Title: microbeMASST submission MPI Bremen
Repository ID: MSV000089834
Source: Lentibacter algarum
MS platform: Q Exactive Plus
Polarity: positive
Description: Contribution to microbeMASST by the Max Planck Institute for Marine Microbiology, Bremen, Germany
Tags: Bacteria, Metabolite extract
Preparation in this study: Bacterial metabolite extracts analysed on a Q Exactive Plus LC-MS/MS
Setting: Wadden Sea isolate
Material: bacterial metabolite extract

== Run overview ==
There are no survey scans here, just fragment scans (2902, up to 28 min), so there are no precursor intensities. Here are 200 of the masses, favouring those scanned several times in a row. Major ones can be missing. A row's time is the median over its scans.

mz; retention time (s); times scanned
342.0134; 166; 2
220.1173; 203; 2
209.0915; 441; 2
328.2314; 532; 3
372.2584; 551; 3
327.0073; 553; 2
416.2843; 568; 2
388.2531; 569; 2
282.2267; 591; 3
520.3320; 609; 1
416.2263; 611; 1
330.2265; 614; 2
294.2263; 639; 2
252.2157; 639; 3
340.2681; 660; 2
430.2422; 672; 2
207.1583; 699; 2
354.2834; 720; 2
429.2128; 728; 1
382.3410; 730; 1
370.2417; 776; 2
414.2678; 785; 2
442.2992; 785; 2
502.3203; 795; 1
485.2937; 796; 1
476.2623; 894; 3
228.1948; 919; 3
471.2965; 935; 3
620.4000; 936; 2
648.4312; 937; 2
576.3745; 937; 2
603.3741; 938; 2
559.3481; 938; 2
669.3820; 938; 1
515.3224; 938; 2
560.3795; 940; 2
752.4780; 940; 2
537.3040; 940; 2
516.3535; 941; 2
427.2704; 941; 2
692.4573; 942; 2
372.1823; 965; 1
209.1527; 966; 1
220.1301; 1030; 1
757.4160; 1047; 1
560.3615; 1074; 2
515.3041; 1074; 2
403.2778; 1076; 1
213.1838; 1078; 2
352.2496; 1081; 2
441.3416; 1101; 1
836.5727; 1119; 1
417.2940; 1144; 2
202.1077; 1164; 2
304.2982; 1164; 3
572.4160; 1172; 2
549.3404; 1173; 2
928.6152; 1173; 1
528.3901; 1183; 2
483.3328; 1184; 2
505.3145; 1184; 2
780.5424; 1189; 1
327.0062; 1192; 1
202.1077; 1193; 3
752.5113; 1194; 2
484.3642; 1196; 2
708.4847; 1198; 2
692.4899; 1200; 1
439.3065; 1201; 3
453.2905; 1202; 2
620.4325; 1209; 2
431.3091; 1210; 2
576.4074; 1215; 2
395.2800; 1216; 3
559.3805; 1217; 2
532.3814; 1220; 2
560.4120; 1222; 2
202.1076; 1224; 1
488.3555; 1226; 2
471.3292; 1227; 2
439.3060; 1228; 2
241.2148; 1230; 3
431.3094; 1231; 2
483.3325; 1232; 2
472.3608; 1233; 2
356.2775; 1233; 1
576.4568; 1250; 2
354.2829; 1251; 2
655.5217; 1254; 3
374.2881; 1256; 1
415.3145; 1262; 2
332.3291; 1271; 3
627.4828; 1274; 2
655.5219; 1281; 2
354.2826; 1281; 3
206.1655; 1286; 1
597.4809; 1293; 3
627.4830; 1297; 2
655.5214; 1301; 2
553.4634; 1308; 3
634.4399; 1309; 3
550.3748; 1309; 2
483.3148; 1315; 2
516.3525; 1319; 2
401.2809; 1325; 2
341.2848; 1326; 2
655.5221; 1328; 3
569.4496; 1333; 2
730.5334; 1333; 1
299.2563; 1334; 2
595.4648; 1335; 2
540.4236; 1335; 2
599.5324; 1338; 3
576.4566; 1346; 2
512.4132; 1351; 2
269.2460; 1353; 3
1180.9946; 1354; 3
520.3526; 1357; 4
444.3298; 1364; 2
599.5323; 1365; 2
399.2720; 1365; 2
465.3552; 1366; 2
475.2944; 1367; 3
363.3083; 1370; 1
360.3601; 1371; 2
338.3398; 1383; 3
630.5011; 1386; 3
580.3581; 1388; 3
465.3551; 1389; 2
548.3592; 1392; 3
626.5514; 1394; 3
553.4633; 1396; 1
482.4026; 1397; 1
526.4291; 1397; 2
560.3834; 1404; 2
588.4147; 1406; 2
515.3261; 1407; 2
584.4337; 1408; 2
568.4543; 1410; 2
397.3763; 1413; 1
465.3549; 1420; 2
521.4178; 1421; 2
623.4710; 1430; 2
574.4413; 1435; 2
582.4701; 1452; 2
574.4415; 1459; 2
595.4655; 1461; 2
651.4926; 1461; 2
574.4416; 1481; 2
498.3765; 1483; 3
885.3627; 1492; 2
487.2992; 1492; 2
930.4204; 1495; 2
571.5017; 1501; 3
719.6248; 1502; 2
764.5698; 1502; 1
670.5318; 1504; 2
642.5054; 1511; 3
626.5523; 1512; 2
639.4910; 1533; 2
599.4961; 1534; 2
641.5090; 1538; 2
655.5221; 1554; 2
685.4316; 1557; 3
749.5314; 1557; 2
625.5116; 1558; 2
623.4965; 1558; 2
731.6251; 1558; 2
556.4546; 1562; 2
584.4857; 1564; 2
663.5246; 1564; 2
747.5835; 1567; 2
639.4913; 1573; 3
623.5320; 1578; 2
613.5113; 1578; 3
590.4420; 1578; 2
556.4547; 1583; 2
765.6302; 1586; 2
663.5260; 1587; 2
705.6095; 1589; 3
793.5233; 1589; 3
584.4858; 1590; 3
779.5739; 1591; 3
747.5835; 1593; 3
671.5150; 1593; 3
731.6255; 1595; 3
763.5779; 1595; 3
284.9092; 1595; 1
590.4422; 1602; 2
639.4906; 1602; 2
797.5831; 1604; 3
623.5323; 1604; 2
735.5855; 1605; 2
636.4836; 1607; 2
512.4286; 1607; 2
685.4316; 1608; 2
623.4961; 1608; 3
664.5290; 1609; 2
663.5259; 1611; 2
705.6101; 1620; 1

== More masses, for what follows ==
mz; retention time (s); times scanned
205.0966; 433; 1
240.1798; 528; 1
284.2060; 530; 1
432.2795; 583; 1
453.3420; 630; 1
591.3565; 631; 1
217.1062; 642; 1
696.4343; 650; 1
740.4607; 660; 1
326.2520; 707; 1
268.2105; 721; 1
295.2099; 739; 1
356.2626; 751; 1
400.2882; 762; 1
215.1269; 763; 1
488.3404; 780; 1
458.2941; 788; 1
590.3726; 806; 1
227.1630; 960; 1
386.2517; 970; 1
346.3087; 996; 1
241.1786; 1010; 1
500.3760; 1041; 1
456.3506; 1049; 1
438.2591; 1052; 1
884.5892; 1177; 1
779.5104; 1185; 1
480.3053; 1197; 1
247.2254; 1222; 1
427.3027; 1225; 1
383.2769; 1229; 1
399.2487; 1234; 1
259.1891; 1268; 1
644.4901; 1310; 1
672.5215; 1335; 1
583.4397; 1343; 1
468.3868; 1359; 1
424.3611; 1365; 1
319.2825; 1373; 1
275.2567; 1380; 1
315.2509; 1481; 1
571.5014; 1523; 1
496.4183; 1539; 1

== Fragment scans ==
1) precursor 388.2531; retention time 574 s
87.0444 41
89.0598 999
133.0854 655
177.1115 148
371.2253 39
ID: C16H34O9, seen as [M+NH4]+; assigned to Octaethylene glycol, OCCOCCOCCOCCOCCOCCOCCOCCO. Likely class: Organooxygen compounds.
Ranked candidates for C16H34O9 [M+NH4]+:
Octaethylene glycol, OCCOCCOCCOCCOCCOCCOCCOCCO (91%)
other (9%)
Fragment ions:
87.0444 = C4H7O2+
89.0598 = C4H9O2+
133.0854 = C6H13O3+
177.1115 = C8H17O4+

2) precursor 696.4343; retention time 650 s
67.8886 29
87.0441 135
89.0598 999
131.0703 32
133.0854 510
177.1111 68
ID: Likely HO-PEG15-OH, OCCOCCOCCOCCOCCOCCOCCOCCOCCOCCOCCOCCOCCOCCOCCO (C30H62O16, [M+NH4]+). Likely class: Organooxygen compounds.
Ranked candidates for C30H62O16 [M+NH4]+:
HO-PEG15-OH, OCCOCCOCCOCCOCCOCCOCCOCCOCCOCCOCCOCCOCCOCCOCCO (89%)
other (11%)
Fragment ions:
87.0441 = C4H7O2+
89.0598 = C4H9O2+
133.0854 = C6H13O3+
177.1111 = C8H17O4+

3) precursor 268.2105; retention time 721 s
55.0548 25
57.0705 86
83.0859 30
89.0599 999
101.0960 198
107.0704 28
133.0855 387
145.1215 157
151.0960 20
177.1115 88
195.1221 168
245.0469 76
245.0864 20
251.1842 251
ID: C12H26O5, seen as [M+NH4]+; assigned to Tetraethyleneglycol monobutyl ether, CCCCOCCOCCOCCOCCO. Likely class: Organooxygen compounds.
Ranked candidates for C12H26O5 [M+NH4]+:
Tetraethyleneglycol monobutyl ether, CCCCOCCOCCOCCOCCO (91%)
other (9%)
Fragment ions:
57.0705 = C4H9+
89.0599 = C4H9O2+
101.0960 = C6H13O+
133.0855 = C6H13O3+
145.1215 = C8H17O2+
195.1221 = C8H19O5+ (C4H11N lost)
251.1842 = C12H27O5+ (NH3 lost)

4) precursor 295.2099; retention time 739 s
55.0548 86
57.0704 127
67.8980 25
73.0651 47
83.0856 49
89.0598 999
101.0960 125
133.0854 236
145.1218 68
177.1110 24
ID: [M+H]+ of C14H30O6; best candidate, uncertain: 2-[2-[2-[2-(2-butoxyethoxy)ethoxy]ethoxy]ethoxy]ethanol, CCCCOCCOCCOCCOCCOCCO. Likely class: Organooxygen compounds.
Ranked candidates for C14H30O6 [M+H]+:
2-[2-[2-[2-(2-butoxyethoxy)ethoxy]ethoxy]ethoxy]ethanol, CCCCOCCOCCOCCOCCOCCO (68%)
other (32%)
Fragment ions:
55.0548 = C4H7+
57.0704 = C4H9+
73.0651 = C4H9O+
83.0856 = C6H11+
89.0598 = C4H9O2+
101.0960 = C6H13O+
133.0854 = C6H13O3+
145.1218 = C8H17O2+

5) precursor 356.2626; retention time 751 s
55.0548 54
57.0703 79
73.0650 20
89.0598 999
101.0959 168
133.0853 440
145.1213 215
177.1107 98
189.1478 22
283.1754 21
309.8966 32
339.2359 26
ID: [M+NH4]+ of C16H34O7; best candidate, uncertain: CCCCOCCOCCOCCOCCOCCOCCO. Likely class: Organooxygen compounds.
Ranked candidates for C16H34O7 [M+NH4]+:
CCCCOCCOCCOCCOCCOCCOCCO (68%)
other (32%)
Fragment ions:
55.0548 = C4H7+
57.0703 = C4H9+
89.0598 = C4H9O2+
101.0959 = C6H13O+
133.0853 = C6H13O3+
145.1213 = C8H17O2+

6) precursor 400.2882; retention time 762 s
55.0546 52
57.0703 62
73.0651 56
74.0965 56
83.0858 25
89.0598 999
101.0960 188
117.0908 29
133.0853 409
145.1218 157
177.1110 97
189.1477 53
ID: Likely CCCCOCCOCCOCCOCCOCCOCCOCCO (C18H38O8, [M+NH4]+). Likely class: Organooxygen compounds.
Ranked candidates for C18H38O8 [M+NH4]+:
CCCCOCCOCCOCCOCCOCCOCCOCCO (72%)
other (28%)
Fragment ions:
55.0546 = C4H7+
57.0703 = C4H9+
73.0651 = C4H9O+
89.0598 = C4H9O2+
101.0960 = C6H13O+
133.0853 = C6H13O3+
145.1218 = C8H17O2+
177.1110 = C8H17O4+
189.1477 = C10H21O3+

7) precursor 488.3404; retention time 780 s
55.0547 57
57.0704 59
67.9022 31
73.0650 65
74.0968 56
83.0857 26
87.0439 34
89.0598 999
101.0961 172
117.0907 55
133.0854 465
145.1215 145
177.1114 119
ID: [M+NH4]+ of C22H46O10; best candidate, uncertain: CCCCOCCOCCOCCOCCOCCOCCOCCOCCOCCO. Likely class: Organooxygen compounds.
Ranked candidates for C22H46O10 [M+NH4]+:
CCCCOCCOCCOCCOCCOCCOCCOCCOCCOCCO (64%)
other (36%)
Fragment ions:
55.0547 = C4H7+
57.0704 = C4H9+
73.0650 = C4H9O+
89.0598 = C4H9O2+
101.0961 = C6H13O+
117.0907 = C6H13O2+
133.0854 = C6H13O3+
145.1215 = C8H17O2+
177.1114 = C8H17O4+

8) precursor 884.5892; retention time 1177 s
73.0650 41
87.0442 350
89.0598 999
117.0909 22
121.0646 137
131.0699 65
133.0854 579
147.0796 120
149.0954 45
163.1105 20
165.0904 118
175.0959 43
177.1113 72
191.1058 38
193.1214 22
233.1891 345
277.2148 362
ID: [M+NH4]+ of C44H82O16; best candidate, uncertain: CC(C)(C)CC(C)(C)c1ccc(OCCOCCOCCOCCOCCOCCOCCOCCOCCOCCOCCOCCOCCOCCOCCO)cc1.
Ranked candidates for C44H82O16 [M+NH4]+:
CC(C)(C)CC(C)(C)c1ccc(OCCOCCOCCOCCOCCOCCOCCOCCOCCOCCOCCOCCOCCOCCOCCO)cc1 (56%)
other (44%)
Fragment ions:
73.0650 = C4H9O+
87.0442 = C4H7O2+
89.0598 = C4H9O2+
121.0646 = C8H9O+
131.0699 = C6H11O3+
133.0854 = C6H13O3+
147.0796 = C10H11O+
149.0954 = C10H13O+
165.0904 = C10H13O2+
175.0959 = C8H15O4+
177.1113 = C8H17O4+
233.1891 = C16H25O+
277.2148 = C18H29O2+

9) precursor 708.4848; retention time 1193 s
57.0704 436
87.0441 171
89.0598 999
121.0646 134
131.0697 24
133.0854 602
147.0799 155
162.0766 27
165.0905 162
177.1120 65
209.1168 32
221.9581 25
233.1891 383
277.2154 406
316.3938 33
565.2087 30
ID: Likely Octoxynol-11, CC(C)(C)CC(C)(C)c1ccc(OCCOCCOCCOCCOCCOCCOCCOCCOCCOCCOCCO)cc1 (C36H66O12, [M+NH4]+).
Ranked candidates for C36H66O12 [M+NH4]+:
Octoxynol-11, CC(C)(C)CC(C)(C)c1ccc(OCCOCCOCCOCCOCCOCCOCCOCCOCCOCCOCCO)cc1 (75%)
CCCCCCCCc1ccc(OCCOCCOCCOCCOCCOCCOCCOCCOCCOCCOCCO)cc1 (3%)
other (22%)
Fragment ions:
57.0704 = C4H9+
87.0441 = C4H7O2+
89.0598 = C4H9O2+
121.0646 = C8H9O+
133.0854 = C6H13O3+
147.0799 = C10H11O+
165.0905 = C10H13O2+
177.1120 = C8H17O4+
233.1891 = C16H25O+
277.2154 = C18H29O2+

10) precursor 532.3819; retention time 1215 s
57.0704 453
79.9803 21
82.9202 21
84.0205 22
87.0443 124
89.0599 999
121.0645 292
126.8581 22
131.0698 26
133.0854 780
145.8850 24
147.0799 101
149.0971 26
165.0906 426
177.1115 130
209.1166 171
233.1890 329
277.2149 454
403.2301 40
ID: Likely CC(C)(C)CC(C)(C)c1ccc(OCCOCCOCCOCCOCCOCCOCCO)cc1 (C28H50O8, [M+NH4]+). Likely class: Benzene and substituted derivatives.
Ranked candidates for C28H50O8 [M+NH4]+:
CC(C)(C)CC(C)(C)c1ccc(OCCOCCOCCOCCOCCOCCOCCO)cc1 (78%)
other (22%)
Fragment ions:
57.0704 = C4H9+
87.0443 = C4H7O2+
121.0645 = C8H9O+
147.0799 = C10H11O+
165.0906 = C10H13O2+
209.1166 = C12H17O3+
233.1890 = C16H25O+
277.2149 = C18H29O2+

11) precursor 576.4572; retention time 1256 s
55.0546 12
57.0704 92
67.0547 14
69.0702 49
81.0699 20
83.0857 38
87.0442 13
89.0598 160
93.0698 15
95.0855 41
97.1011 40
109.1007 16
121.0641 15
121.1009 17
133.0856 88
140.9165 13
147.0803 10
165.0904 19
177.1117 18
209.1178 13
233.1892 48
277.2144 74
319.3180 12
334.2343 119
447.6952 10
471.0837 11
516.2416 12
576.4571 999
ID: Tentatively CC(C)CCCCCCCCCCCC(=O)OC(CCCCCCCCCCC(C)C)CC(=O)NCC(=O)O or a related isomer (C33H63NO5, [M+Na]+). Likely class: Carboxylic acids and derivatives. This ion alone may not settle the call.
Fragment ions:
55.0546 = C4H7+
57.0704 = C4H9+
67.0547 = C5H7+
69.0702 = C5H9+
81.0699 = C6H9+
83.0857 = C6H11+
87.0442 = C4H7O2+
93.0698 = C7H9+
95.0855 = C7H11+
97.1011 = C7H13+
109.1007 = C8H13+
121.0641 = C8H9O+
121.1009 = C9H13+
147.0803 = C10H11O+
165.0904 = C10H13O2+
209.1178 = C12H17O3+
233.1892 = C16H25O+
277.2144 = C16H30NaO2+
334.2343 = C18H33NNaO3+
576.4571 = precursor

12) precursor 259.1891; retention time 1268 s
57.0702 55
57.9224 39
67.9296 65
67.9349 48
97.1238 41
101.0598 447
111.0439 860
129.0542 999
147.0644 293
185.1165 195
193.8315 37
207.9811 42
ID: Putatively dibutyladipate (C14H26O4, [M+H]+): C(CC)COC(=O)CCCCC(=O)OCCCC Regioisomers cannot be ruled out by MS2.
Fragment ions:
101.0598 = C5H9O2+
111.0439 = C6H7O2+
129.0542 = C6H9O3+
147.0644 = C6H11O4+
185.1165 = C10H17O3+ (C4H10O lost)

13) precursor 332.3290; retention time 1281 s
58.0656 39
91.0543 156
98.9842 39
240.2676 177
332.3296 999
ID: Benzyl-dimethyl-tetradecylammonium, CCCCCCCCCCCCCC[N+](C)(C)Cc1ccccc1 or a close isomer (C23H42N, [M]+). Likely class: Benzene and substituted derivatives.
Fragment ions:
58.0656 = C3H8N+
91.0543 = C7H7+
240.2676 = C16H34N+ (C7H8 lost)
332.3296 = precursor

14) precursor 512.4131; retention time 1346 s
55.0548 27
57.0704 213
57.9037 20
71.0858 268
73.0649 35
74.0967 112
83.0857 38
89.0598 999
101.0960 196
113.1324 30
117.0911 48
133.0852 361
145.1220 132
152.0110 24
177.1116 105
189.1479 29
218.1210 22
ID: [M+NH4]+ of C26H54O8; probably Dodecylheptaglycol, CCCCCCCCCCCCOCCOCCOCCOCCOCCOCCOCCO or a near isomer. Likely class: Organooxygen compounds.
Fragment ions:
57.0704 = C4H9+
71.0858 = C5H11+
89.0598 = C4H9O2+
101.0960 = C6H13O+
117.0911 = C6H13O2+
133.0852 = C6H13O3+
145.1220 = C8H17O2+
177.1116 = C8H17O4+

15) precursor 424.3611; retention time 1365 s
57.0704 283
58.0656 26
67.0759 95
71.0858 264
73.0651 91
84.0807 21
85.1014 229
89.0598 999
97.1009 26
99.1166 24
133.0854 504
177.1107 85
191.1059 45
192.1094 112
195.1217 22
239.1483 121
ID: Tentatively Laureth-5, CCCCCCCCCCCCOCCOCCOCCOCCOCCO or a related isomer (C22H46O6, [M+NH4]+). Likely class: Organooxygen compounds.
Fragment ions:
57.0704 = C4H9+
71.0858 = C5H11+
73.0651 = C4H9O+
85.1014 = C6H13+
239.1483 = C10H23O6+

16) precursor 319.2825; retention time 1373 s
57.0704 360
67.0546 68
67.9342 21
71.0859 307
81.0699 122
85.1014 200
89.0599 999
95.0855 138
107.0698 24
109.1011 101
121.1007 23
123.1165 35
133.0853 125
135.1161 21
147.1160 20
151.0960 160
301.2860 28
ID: [M+H]+ of Triethylene Glycol Monododecyl Ether (C18H38O4); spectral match. CCCCCCCCCCCCOCCOCCOCCO Chain isomers are possible.
Fragment ions:
57.0704 = C4H9+
71.0859 = C5H11+
85.1014 = C6H13+
107.0698 = C4H11O3+
151.0960 = C6H15O4+

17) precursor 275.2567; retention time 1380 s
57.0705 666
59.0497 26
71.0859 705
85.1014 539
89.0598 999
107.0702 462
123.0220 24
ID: [M+H]+ of C16H34O3; probably 2-(2-dodecoxyethoxy)ethanol, CCCCCCCCCCCCOCCOCCO or a near isomer.
Fragment ions:
57.0705 = C4H9+
71.0859 = C5H11+
85.1014 = C6H13+
107.0702 = C4H11O3+

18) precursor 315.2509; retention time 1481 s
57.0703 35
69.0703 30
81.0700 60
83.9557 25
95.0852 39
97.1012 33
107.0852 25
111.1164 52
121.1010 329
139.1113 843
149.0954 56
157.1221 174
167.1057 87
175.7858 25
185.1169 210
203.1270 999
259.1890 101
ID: Dibutyl sebacate, C18H34O4, [M+H]+, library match (level 2). SMILES CCCCOC(=O)CCCCCCCCC(=O)OCCCC.
Fragment ions:
69.0703 = C5H9+
81.0700 = C6H9+
97.1012 = C7H13+
107.0852 = C8H11+
111.1164 = C8H15+
121.1010 = C9H13+
139.1113 = C9H15O+
149.0954 = C10H13O+
157.1221 = C9H17O2+
167.1057 = C10H15O2+
185.1169 = C10H17O3+
203.1270 = C10H19O4+
259.1890 = C14H27O4+ (C4H8 lost)

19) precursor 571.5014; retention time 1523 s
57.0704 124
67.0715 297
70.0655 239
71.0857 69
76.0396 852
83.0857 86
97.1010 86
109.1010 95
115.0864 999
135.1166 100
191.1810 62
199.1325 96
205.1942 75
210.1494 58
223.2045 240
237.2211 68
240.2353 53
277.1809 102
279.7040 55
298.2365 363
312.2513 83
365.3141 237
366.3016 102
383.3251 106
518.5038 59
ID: Tentatively CCCCCCCCCCCCCC(=O)OC(CCCCCCCCCCCC(C)C)CC(=O)NCC(=O)O or a related isomer (C33H63NO5, [M+NH4]+). Likely class: Carboxylic acids and derivatives. A better scan would help confirm this.
Fragment ions:
57.0704 = C4H9+
70.0655 = C4H8N+
71.0857 = C5H11+
76.0396 = C2H6NO2+
83.0857 = C6H11+
97.1010 = C7H13+
109.1010 = C8H13+
115.0864 = C5H11N2O+
135.1166 = C10H15+
199.1325 = C11H19O3+
205.1942 = C15H25+
210.1494 = C12H20NO2+
223.2045 = C15H27O+
237.2211 = C16H29O+
298.2365 = C17H32NO3+
383.3251 = C22H43N2O3+

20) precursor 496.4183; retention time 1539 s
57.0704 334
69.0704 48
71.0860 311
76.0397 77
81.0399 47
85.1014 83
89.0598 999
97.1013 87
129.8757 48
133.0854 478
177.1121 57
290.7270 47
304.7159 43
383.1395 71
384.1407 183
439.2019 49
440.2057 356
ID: Tentatively 3,6,9,12,15,18-Hexaoxadotriacontan-1-ol, CCCCCCCCCCCCCCOCCOCCOCCOCCOCCOCCO or a related isomer (C26H54O7, [M+NH4]+). Likely class: Organooxygen compounds.
Ranked candidates for C26H54O7 [M+NH4]+:
3,6,9,12,15,18-Hexaoxadotriacontan-1-ol, CCCCCCCCCCCCCCOCCOCCOCCOCCOCCOCCO (47%)
other (53%)
Fragment ions:
57.0704 = C4H9+
69.0704 = C5H9+
71.0860 = C5H11+
85.1014 = C6H13+
97.1013 = C7H13+

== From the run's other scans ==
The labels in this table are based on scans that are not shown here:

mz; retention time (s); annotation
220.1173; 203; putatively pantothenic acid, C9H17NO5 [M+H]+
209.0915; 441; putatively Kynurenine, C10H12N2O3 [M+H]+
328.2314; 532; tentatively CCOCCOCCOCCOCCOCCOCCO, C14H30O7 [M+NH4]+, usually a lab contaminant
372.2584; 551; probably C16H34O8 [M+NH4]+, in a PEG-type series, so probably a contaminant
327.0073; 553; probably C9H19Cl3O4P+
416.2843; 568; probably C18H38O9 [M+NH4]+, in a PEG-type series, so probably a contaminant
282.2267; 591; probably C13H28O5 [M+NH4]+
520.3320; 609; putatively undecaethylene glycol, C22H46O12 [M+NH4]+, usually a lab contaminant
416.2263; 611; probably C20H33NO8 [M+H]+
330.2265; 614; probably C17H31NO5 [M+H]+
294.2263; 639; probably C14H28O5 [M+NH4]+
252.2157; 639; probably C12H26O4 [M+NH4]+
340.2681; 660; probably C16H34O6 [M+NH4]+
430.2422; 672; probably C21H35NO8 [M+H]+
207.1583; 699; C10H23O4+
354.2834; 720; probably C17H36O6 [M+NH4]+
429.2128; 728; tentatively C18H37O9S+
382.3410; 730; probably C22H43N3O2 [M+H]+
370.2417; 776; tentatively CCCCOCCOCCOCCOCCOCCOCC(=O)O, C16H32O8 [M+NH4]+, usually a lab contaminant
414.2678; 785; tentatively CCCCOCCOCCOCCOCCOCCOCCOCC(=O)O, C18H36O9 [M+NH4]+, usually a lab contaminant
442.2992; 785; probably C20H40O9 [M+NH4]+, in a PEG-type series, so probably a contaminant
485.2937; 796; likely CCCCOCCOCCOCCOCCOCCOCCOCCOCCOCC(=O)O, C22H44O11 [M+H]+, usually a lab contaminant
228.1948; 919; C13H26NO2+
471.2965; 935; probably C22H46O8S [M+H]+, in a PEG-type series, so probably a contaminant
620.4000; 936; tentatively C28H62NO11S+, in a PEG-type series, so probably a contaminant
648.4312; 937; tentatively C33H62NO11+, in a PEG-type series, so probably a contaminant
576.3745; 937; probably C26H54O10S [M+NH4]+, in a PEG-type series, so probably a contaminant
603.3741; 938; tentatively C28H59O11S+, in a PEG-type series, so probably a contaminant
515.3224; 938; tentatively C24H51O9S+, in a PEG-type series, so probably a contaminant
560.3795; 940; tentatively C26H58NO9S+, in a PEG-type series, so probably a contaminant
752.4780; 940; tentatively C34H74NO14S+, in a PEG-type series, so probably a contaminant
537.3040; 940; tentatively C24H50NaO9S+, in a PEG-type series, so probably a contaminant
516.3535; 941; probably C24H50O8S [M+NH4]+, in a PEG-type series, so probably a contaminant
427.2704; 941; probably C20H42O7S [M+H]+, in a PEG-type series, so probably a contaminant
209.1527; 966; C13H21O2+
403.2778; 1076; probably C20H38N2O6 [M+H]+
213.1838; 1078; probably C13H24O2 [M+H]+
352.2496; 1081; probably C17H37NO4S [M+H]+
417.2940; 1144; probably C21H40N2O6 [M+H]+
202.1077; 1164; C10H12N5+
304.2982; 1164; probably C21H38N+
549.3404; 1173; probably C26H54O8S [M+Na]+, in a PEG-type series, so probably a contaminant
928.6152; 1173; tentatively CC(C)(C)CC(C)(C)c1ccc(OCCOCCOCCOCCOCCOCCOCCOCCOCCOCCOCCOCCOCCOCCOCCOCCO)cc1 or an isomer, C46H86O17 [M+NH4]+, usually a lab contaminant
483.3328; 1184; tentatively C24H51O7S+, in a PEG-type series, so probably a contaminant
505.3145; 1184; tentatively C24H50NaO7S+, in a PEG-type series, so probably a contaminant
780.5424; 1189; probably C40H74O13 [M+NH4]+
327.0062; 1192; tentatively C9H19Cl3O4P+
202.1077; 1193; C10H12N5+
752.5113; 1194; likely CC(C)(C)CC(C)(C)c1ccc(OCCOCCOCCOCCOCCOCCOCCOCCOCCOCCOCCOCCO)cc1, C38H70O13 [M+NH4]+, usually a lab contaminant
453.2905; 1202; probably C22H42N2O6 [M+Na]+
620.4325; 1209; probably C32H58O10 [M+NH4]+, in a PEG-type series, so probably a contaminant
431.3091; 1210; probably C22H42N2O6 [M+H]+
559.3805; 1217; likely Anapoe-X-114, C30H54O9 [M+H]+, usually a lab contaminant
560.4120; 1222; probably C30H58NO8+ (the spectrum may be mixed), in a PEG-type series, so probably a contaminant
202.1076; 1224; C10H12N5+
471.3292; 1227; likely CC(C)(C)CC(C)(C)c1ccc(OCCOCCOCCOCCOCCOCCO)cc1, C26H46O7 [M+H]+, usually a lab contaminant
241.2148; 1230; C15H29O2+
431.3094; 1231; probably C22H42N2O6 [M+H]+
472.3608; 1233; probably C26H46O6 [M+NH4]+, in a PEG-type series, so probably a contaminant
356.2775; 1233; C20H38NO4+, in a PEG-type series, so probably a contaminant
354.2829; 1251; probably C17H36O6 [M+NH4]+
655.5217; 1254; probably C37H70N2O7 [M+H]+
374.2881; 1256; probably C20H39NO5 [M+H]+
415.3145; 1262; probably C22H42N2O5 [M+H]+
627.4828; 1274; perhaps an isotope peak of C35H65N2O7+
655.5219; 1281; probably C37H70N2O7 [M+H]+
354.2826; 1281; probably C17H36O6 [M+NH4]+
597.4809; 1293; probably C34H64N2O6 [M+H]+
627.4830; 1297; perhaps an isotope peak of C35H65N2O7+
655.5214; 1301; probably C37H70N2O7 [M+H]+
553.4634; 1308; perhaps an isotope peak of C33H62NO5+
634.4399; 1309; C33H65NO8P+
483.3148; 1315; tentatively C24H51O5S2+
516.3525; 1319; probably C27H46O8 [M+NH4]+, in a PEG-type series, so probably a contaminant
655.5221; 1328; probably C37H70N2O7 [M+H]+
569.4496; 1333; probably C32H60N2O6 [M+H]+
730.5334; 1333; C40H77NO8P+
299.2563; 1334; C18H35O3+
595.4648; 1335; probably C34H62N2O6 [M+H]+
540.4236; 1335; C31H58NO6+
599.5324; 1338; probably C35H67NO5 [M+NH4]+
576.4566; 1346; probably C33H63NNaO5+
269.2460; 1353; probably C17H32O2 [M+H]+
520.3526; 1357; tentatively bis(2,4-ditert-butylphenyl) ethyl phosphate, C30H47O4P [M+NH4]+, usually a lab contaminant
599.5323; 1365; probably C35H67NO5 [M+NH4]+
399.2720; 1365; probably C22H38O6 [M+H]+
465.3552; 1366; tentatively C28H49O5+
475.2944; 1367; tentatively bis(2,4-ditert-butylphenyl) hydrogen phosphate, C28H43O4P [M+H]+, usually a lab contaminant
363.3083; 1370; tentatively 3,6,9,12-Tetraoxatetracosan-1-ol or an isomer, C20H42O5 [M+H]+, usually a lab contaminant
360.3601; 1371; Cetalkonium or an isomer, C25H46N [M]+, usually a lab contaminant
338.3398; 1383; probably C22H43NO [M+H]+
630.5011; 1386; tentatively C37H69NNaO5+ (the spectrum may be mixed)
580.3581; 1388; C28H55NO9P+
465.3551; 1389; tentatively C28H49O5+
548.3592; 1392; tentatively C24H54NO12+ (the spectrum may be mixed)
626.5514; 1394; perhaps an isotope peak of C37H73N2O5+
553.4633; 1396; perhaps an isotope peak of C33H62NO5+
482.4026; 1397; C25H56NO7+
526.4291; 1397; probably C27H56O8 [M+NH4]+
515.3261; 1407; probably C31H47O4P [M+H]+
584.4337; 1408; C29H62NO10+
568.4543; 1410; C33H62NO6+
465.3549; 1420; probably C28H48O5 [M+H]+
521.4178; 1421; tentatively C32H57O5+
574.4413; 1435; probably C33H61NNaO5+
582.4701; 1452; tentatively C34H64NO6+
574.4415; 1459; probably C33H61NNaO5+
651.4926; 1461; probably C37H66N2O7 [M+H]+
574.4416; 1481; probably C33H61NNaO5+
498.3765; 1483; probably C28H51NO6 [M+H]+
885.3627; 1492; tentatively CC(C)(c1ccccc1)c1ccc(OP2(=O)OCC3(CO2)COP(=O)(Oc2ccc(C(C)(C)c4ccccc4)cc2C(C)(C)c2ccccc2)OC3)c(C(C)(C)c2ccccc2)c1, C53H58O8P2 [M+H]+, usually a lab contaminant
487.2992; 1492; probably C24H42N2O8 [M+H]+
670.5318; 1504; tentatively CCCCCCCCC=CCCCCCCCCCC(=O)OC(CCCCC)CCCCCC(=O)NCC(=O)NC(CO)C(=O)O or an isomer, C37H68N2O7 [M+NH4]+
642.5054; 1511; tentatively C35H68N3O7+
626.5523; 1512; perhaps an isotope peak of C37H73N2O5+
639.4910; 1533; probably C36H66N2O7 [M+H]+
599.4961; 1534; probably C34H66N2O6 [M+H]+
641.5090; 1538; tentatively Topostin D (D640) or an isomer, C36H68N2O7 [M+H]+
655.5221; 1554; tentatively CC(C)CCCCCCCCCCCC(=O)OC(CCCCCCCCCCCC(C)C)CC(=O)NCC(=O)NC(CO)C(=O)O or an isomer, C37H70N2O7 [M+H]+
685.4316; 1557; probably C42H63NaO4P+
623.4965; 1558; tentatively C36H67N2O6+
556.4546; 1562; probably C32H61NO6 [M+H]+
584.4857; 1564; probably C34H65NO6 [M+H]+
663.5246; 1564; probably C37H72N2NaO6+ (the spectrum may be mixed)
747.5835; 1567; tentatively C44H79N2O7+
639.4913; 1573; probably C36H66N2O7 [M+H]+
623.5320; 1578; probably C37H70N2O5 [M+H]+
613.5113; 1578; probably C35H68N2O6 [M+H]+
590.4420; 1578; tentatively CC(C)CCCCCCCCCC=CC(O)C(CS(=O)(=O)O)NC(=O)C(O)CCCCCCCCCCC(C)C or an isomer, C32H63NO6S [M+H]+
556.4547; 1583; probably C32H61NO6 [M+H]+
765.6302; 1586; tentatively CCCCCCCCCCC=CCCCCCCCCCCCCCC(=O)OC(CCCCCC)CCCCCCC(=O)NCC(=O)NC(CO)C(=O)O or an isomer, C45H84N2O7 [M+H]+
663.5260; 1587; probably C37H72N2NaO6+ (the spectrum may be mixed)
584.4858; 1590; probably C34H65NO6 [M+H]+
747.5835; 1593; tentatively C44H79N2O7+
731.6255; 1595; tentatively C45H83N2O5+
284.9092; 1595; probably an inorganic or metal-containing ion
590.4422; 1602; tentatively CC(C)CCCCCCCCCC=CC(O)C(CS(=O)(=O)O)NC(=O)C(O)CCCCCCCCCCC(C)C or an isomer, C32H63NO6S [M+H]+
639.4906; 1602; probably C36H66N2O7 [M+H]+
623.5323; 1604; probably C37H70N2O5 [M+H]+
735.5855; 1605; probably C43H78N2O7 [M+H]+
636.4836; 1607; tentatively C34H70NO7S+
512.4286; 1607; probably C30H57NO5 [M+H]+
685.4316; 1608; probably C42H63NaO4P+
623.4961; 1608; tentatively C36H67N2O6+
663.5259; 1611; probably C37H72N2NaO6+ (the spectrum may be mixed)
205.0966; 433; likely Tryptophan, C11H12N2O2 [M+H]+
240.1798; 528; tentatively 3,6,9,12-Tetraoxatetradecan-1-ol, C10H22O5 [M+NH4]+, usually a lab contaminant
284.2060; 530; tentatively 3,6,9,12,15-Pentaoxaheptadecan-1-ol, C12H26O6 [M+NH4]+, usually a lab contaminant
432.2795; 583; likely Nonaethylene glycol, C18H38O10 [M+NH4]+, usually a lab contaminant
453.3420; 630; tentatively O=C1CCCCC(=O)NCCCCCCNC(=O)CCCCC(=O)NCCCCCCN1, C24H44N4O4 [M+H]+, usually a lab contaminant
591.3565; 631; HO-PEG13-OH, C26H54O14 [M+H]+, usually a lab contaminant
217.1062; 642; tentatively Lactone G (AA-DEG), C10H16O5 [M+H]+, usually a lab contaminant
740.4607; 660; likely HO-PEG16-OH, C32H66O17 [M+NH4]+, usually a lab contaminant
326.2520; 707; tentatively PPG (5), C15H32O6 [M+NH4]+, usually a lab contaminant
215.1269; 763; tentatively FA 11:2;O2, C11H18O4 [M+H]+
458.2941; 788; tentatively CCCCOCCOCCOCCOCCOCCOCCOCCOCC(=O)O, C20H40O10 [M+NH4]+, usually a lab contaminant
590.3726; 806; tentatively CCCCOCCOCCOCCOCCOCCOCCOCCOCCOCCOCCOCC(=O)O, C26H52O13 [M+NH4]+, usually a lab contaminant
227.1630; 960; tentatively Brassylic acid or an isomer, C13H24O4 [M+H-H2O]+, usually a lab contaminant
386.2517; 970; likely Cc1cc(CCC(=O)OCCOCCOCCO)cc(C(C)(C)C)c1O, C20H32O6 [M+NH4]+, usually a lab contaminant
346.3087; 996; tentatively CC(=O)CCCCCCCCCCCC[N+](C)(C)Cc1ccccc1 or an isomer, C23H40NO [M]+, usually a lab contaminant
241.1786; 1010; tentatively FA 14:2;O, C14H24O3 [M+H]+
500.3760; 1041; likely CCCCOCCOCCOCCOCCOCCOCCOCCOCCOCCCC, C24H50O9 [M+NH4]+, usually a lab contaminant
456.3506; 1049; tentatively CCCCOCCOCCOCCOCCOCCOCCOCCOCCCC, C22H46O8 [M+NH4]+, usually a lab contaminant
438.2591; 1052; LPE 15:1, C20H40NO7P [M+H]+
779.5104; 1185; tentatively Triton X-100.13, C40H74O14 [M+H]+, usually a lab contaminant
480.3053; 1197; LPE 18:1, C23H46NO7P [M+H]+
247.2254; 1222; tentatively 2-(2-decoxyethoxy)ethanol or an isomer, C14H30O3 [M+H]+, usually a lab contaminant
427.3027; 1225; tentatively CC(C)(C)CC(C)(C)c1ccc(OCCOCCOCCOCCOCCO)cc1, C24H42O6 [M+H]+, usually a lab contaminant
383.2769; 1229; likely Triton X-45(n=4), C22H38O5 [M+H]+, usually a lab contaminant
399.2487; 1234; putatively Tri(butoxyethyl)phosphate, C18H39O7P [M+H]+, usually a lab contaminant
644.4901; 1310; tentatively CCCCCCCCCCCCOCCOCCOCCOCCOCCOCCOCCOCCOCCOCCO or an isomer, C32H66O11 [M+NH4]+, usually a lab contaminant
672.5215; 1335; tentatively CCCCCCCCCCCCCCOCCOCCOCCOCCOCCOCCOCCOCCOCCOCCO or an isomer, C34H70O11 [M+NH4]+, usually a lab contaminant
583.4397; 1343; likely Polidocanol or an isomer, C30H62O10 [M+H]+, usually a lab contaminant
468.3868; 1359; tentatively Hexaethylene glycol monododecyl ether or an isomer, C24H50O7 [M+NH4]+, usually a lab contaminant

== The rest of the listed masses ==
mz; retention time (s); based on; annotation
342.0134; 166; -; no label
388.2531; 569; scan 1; Octaethylene glycol, C16H34O9 [M+NH4]+, usually a lab contaminant
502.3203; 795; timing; probably [M+NH4]+ of the molecule that gives 485.2937 (likely CCCCOCCOCCOCCOCCOCCOCCOCCOCCOCC(=O)O), usually a lab contaminant
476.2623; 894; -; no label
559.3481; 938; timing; probably [M+H]+ of the molecule that gives 576.3745 (C26H54O10S), in a PEG-type series, so probably a contaminant
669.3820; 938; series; probably a PEG-type polymer or detergent, in a series with steps of C2H4O
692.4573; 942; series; probably a PEG-type polymer or detergent, in a series with steps of C2H4O
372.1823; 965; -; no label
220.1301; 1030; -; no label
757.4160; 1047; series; probably a PEG-type polymer or detergent, in a series with steps of C2H4O
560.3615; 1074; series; probably a PEG-type polymer or detergent, in a series with steps of C2H4O
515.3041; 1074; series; probably a PEG-type polymer or detergent, in a series with steps of C2H4O
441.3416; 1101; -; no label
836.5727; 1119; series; probably a PEG-type polymer or detergent, in a series with steps of C2H4O
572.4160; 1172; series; probably a PEG-type polymer or detergent, in a series with steps of C2H4O
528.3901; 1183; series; probably a PEG-type polymer or detergent, in a series with steps of C2H4O
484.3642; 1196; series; probably a PEG-type polymer or detergent, in a series with steps of C2H4O
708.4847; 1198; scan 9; likely Octoxynol-11, C36H66O12 [M+NH4]+, usually a lab contaminant
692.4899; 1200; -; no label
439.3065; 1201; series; probably a PEG-type polymer or detergent, in a series with steps of C2H4O
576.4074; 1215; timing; probably [M+NH4]+ of the molecule that gives 559.3805 (likely Anapoe-X-114), usually a lab contaminant
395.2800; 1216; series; probably a PEG-type polymer or detergent, in a series with steps of C2H4O
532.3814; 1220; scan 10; likely CC(C)(C)CC(C)(C)c1ccc(OCCOCCOCCOCCOCCOCCOCCO)cc1, C28H50O8 [M+NH4]+, usually a lab contaminant
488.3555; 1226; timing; probably [M+NH4]+ of the molecule that gives 471.3292 (C26H46O7), usually a lab contaminant
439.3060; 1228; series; probably a PEG-type polymer or detergent, in a series with steps of C2H4O
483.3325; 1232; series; probably a PEG-type polymer or detergent, in a series with steps of C2H4O
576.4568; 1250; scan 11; tentatively CC(C)CCCCCCCCCCCC(=O)OC(CCCCCCCCCCC(C)C)CC(=O)NCC(=O)O or an isomer, C33H63NO5 [M+Na]+
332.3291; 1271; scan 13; Benzyl-dimethyl-tetradecylammonium or an isomer, C23H42N [M]+, usually a lab contaminant
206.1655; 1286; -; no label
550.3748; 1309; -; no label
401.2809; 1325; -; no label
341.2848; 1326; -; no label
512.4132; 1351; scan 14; likely Dodecylheptaglycol or an isomer, C26H54O8 [M+NH4]+, usually a lab contaminant
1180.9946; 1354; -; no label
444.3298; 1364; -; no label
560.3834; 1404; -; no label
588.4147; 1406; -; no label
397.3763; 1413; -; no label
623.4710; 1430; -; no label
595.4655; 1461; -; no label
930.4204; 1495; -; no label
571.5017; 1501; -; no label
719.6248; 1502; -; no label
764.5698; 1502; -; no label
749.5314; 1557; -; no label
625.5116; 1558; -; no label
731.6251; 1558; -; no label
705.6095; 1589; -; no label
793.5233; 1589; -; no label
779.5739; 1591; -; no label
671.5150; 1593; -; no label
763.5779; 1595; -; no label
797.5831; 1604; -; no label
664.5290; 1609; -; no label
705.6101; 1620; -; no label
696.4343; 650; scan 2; likely HO-PEG15-OH, C30H62O16 [M+NH4]+, usually a lab contaminant
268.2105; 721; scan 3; Tetraethyleneglycol monobutyl ether, C12H26O5 [M+NH4]+, usually a lab contaminant
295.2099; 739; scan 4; tentatively 2-[2-[2-[2-(2-butoxyethoxy)ethoxy]ethoxy]ethoxy]ethanol, C14H30O6 [M+H]+, usually a lab contaminant
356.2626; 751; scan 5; tentatively CCCCOCCOCCOCCOCCOCCOCCO, C16H34O7 [M+NH4]+, usually a lab contaminant
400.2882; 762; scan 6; likely CCCCOCCOCCOCCOCCOCCOCCOCCO, C18H38O8 [M+NH4]+, usually a lab contaminant
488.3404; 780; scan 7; tentatively CCCCOCCOCCOCCOCCOCCOCCOCCOCCOCCO, C22H46O10 [M+NH4]+, usually a lab contaminant
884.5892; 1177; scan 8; tentatively CC(C)(C)CC(C)(C)c1ccc(OCCOCCOCCOCCOCCOCCOCCOCCOCCOCCOCCOCCOCCOCCOCCO)cc1, C44H82O16 [M+NH4]+, usually a lab contaminant
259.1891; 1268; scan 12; putatively dibutyladipate, C14H26O4 [M+H]+, usually a lab contaminant
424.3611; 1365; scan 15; tentatively Laureth-5 or an isomer, C22H46O6 [M+NH4]+, usually a lab contaminant
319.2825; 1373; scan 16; putatively Triethylene Glycol Monododecyl Ether or an isomer, C18H38O4 [M+H]+, usually a lab contaminant
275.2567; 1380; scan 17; likely 2-(2-dodecoxyethoxy)ethanol or an isomer, C16H34O3 [M+H]+, usually a lab contaminant
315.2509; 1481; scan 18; putatively Dibutyl sebacate, C18H34O4 [M+H]+, usually a lab contaminant
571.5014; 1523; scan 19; tentatively CCCCCCCCCCCCCC(=O)OC(CCCCCCCCCCCC(C)C)CC(=O)NCC(=O)O or an isomer, C33H63NO5 [M+NH4]+
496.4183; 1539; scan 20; tentatively 3,6,9,12,15,18-Hexaoxadotriacontan-1-ol or an isomer, C26H54O7 [M+NH4]+, usually a lab contaminant

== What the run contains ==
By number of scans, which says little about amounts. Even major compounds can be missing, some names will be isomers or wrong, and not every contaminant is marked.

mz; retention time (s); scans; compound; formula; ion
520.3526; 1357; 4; tentatively bis(2,4-ditert-butylphenyl) ethyl phosphate, usually a lab contaminant; C30H47O4P; [M+NH4]+
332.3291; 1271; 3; Benzyl-dimethyl-tetradecylammonium or an isomer, usually a lab contaminant; C23H42N; [M]+
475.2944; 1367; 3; tentatively bis(2,4-ditert-butylphenyl) hydrogen phosphate, usually a lab contaminant; C28H43O4P; [M+H]+
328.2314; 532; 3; tentatively CCOCCOCCOCCOCCOCCOCCO, usually a lab contaminant; C14H30O7; [M+NH4]+
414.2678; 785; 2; tentatively CCCCOCCOCCOCCOCCOCCOCCOCC(=O)O, usually a lab contaminant; C18H36O9; [M+NH4]+
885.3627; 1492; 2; tentatively CC(C)(c1ccccc1)c1ccc(OP2(=O)OCC3(CO2)COP(=O)(Oc2ccc(C(C)(C)c4ccccc4)cc2C(C)(C)c2ccccc2)OC3)c(C(C)(C)c2ccccc2)c1, usually a lab contaminant; C53H58O8P2; [M+H]+
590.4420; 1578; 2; tentatively CC(C)CCCCCCCCCC=CC(O)C(CS(=O)(=O)O)NC(=O)C(O)CCCCCCCCCCC(C)C or an isomer; C32H63NO6S; [M+H]+
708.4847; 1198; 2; likely Octoxynol-11, usually a lab contaminant; C36H66O12; [M+NH4]+
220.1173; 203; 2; putatively pantothenic acid; C9H17NO5; [M+H]+
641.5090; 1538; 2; tentatively Topostin D (D640) or an isomer; C36H68N2O7; [M+H]+
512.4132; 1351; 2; likely Dodecylheptaglycol or an isomer, usually a lab contaminant; C26H54O8; [M+NH4]+
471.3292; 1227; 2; likely CC(C)(C)CC(C)(C)c1ccc(OCCOCCOCCOCCOCCOCCO)cc1, usually a lab contaminant; C26H46O7; [M+H]+
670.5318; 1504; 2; tentatively CCCCCCCCC=CCCCCCCCCCC(=O)OC(CCCCC)CCCCCC(=O)NCC(=O)NC(CO)C(=O)O or an isomer; C37H68N2O7; [M+NH4]+
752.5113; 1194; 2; likely CC(C)(C)CC(C)(C)c1ccc(OCCOCCOCCOCCOCCOCCOCCOCCOCCOCCOCCOCCO)cc1, usually a lab contaminant; C38H70O13; [M+NH4]+
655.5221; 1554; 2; tentatively CC(C)CCCCCCCCCCCC(=O)OC(CCCCCCCCCCCC(C)C)CC(=O)NCC(=O)NC(CO)C(=O)O or an isomer; C37H70N2O7; [M+H]+
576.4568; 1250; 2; tentatively CC(C)CCCCCCCCCCCC(=O)OC(CCCCCCCCCCC(C)C)CC(=O)NCC(=O)O or an isomer; C33H63NO5; [M+Na]+
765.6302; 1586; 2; tentatively CCCCCCCCCCC=CCCCCCCCCCCCCCC(=O)OC(CCCCCC)CCCCCCC(=O)NCC(=O)NC(CO)C(=O)O or an isomer; C45H84N2O7; [M+H]+
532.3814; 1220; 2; likely CC(C)(C)CC(C)(C)c1ccc(OCCOCCOCCOCCOCCOCCOCCO)cc1, usually a lab contaminant; C28H50O8; [M+NH4]+
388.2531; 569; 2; Octaethylene glycol, usually a lab contaminant; C16H34O9; [M+NH4]+
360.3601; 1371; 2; Cetalkonium or an isomer, usually a lab contaminant; C25H46N; [M]+
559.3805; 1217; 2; likely Anapoe-X-114, usually a lab contaminant; C30H54O9; [M+H]+
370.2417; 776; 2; tentatively CCCCOCCOCCOCCOCCOCCOCC(=O)O, usually a lab contaminant; C16H32O8; [M+NH4]+
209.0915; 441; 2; putatively Kynurenine; C10H12N2O3; [M+H]+
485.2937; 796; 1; likely CCCCOCCOCCOCCOCCOCCOCCOCCOCCOCC(=O)O, usually a lab contaminant; C22H44O11; [M+H]+
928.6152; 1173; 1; tentatively CC(C)(C)CC(C)(C)c1ccc(OCCOCCOCCOCCOCCOCCOCCOCCOCCOCCOCCOCCOCCOCCOCCOCCO)cc1 or an isomer, usually a lab contaminant; C46H86O17; [M+NH4]+
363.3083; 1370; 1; tentatively 3,6,9,12-Tetraoxatetracosan-1-ol or an isomer, usually a lab contaminant; C20H42O5; [M+H]+
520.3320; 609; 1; putatively undecaethylene glycol, usually a lab contaminant; C22H46O12; [M+NH4]+
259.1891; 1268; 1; putatively dibutyladipate, usually a lab contaminant; C14H26O4; [M+H]+
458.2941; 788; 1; tentatively CCCCOCCOCCOCCOCCOCCOCCOCCOCC(=O)O, usually a lab contaminant; C20H40O10; [M+NH4]+
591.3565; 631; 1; HO-PEG13-OH, usually a lab contaminant; C26H54O14; [M+H]+
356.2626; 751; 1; tentatively CCCCOCCOCCOCCOCCOCCOCCO, usually a lab contaminant; C16H34O7; [M+NH4]+
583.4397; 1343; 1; likely Polidocanol or an isomer, usually a lab contaminant; C30H62O10; [M+H]+
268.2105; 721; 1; Tetraethyleneglycol monobutyl ether, usually a lab contaminant; C12H26O5; [M+NH4]+
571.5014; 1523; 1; tentatively CCCCCCCCCCCCCC(=O)OC(CCCCCCCCCCCC(C)C)CC(=O)NCC(=O)O or an isomer; C33H63NO5; [M+NH4]+
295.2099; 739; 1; tentatively 2-[2-[2-[2-(2-butoxyethoxy)ethoxy]ethoxy]ethoxy]ethanol, usually a lab contaminant; C14H30O6; [M+H]+
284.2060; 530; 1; tentatively 3,6,9,12,15-Pentaoxaheptadecan-1-ol, usually a lab contaminant; C12H26O6; [M+NH4]+
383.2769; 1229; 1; likely Triton X-45(n=4), usually a lab contaminant; C22H38O5; [M+H]+
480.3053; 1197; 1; LPE 18:1; C23H46NO7P; [M+H]+
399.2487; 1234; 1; putatively Tri(butoxyethyl)phosphate, usually a lab contaminant; C18H39O7P; [M+H]+
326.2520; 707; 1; tentatively PPG (5), usually a lab contaminant; C15H32O6; [M+NH4]+
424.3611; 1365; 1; tentatively Laureth-5 or an isomer, usually a lab contaminant; C22H46O6; [M+NH4]+
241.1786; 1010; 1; tentatively FA 14:2;O; C14H24O3; [M+H]+
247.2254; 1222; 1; tentatively 2-(2-decoxyethoxy)ethanol or an isomer, usually a lab contaminant; C14H30O3; [M+H]+
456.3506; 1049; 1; tentatively CCCCOCCOCCOCCOCCOCCOCCOCCOCCCC, usually a lab contaminant; C22H46O8; [M+NH4]+
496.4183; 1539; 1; tentatively 3,6,9,12,15,18-Hexaoxadotriacontan-1-ol or an isomer, usually a lab contaminant; C26H54O7; [M+NH4]+
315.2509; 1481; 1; putatively Dibutyl sebacate, usually a lab contaminant; C18H34O4; [M+H]+
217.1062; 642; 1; tentatively Lactone G (AA-DEG), usually a lab contaminant; C10H16O5; [M+H]+
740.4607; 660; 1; likely HO-PEG16-OH, usually a lab contaminant; C32H66O17; [M+NH4]+
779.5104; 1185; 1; tentatively Triton X-100.13, usually a lab contaminant; C40H74O14; [M+H]+
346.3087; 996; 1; tentatively CC(=O)CCCCCCCCCCCC[N+](C)(C)Cc1ccccc1 or an isomer, usually a lab contaminant; C23H40NO; [M]+
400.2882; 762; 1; likely CCCCOCCOCCOCCOCCOCCOCCOCCO, usually a lab contaminant; C18H38O8; [M+NH4]+
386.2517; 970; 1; likely Cc1cc(CCC(=O)OCCOCCOCCO)cc(C(C)(C)C)c1O, usually a lab contaminant; C20H32O6; [M+NH4]+
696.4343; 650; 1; likely HO-PEG15-OH, usually a lab contaminant; C30H62O16; [M+NH4]+
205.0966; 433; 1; likely Tryptophan; C11H12N2O2; [M+H]+
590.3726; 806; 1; tentatively CCCCOCCOCCOCCOCCOCCOCCOCCOCCOCCOCCOCC(=O)O, usually a lab contaminant; C26H52O13; [M+NH4]+
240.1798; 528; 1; tentatively 3,6,9,12-Tetraoxatetradecan-1-ol, usually a lab contaminant; C10H22O5; [M+NH4]+
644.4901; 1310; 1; tentatively CCCCCCCCCCCCOCCOCCOCCOCCOCCOCCOCCOCCOCCOCCO or an isomer, usually a lab contaminant; C32H66O11; [M+NH4]+
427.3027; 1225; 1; tentatively CC(C)(C)CC(C)(C)c1ccc(OCCOCCOCCOCCOCCO)cc1, usually a lab contaminant; C24H42O6; [M+H]+
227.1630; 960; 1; tentatively Brassylic acid or an isomer, usually a lab contaminant; C13H24O4; [M+H-H2O]+
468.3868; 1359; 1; tentatively Hexaethylene glycol monododecyl ether or an isomer, usually a lab contaminant; C24H50O7; [M+NH4]+
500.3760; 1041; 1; likely CCCCOCCOCCOCCOCCOCCOCCOCCOCCOCCCC, usually a lab contaminant; C24H50O9; [M+NH4]+
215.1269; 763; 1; tentatively FA 11:2;O2; C11H18O4; [M+H]+
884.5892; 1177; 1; tentatively CC(C)(C)CC(C)(C)c1ccc(OCCOCCOCCOCCOCCOCCOCCOCCOCCOCCOCCOCCOCCOCCOCCO)cc1, usually a lab contaminant; C44H82O16; [M+NH4]+
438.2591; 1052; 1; LPE 15:1; C20H40NO7P; [M+H]+
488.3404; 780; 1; tentatively CCCCOCCOCCOCCOCCOCCOCCOCCOCCOCCO, usually a lab contaminant; C22H46O10; [M+NH4]+
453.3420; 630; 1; tentatively O=C1CCCCC(=O)NCCCCCCNC(=O)CCCCC(=O)NCCCCCCN1, usually a lab contaminant; C24H44N4O4; [M+H]+
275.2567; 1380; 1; likely 2-(2-dodecoxyethoxy)ethanol or an isomer, usually a lab contaminant; C16H34O3; [M+H]+
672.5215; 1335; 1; tentatively CCCCCCCCCCCCCCOCCOCCOCCOCCOCCOCCOCCOCCOCCOCCO or an isomer, usually a lab contaminant; C34H70O11; [M+NH4]+
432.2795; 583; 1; likely Nonaethylene glycol, usually a lab contaminant; C18H38O10; [M+NH4]+
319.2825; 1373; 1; putatively Triethylene Glycol Monododecyl Ether or an isomer, usually a lab contaminant; C18H38O4; [M+H]+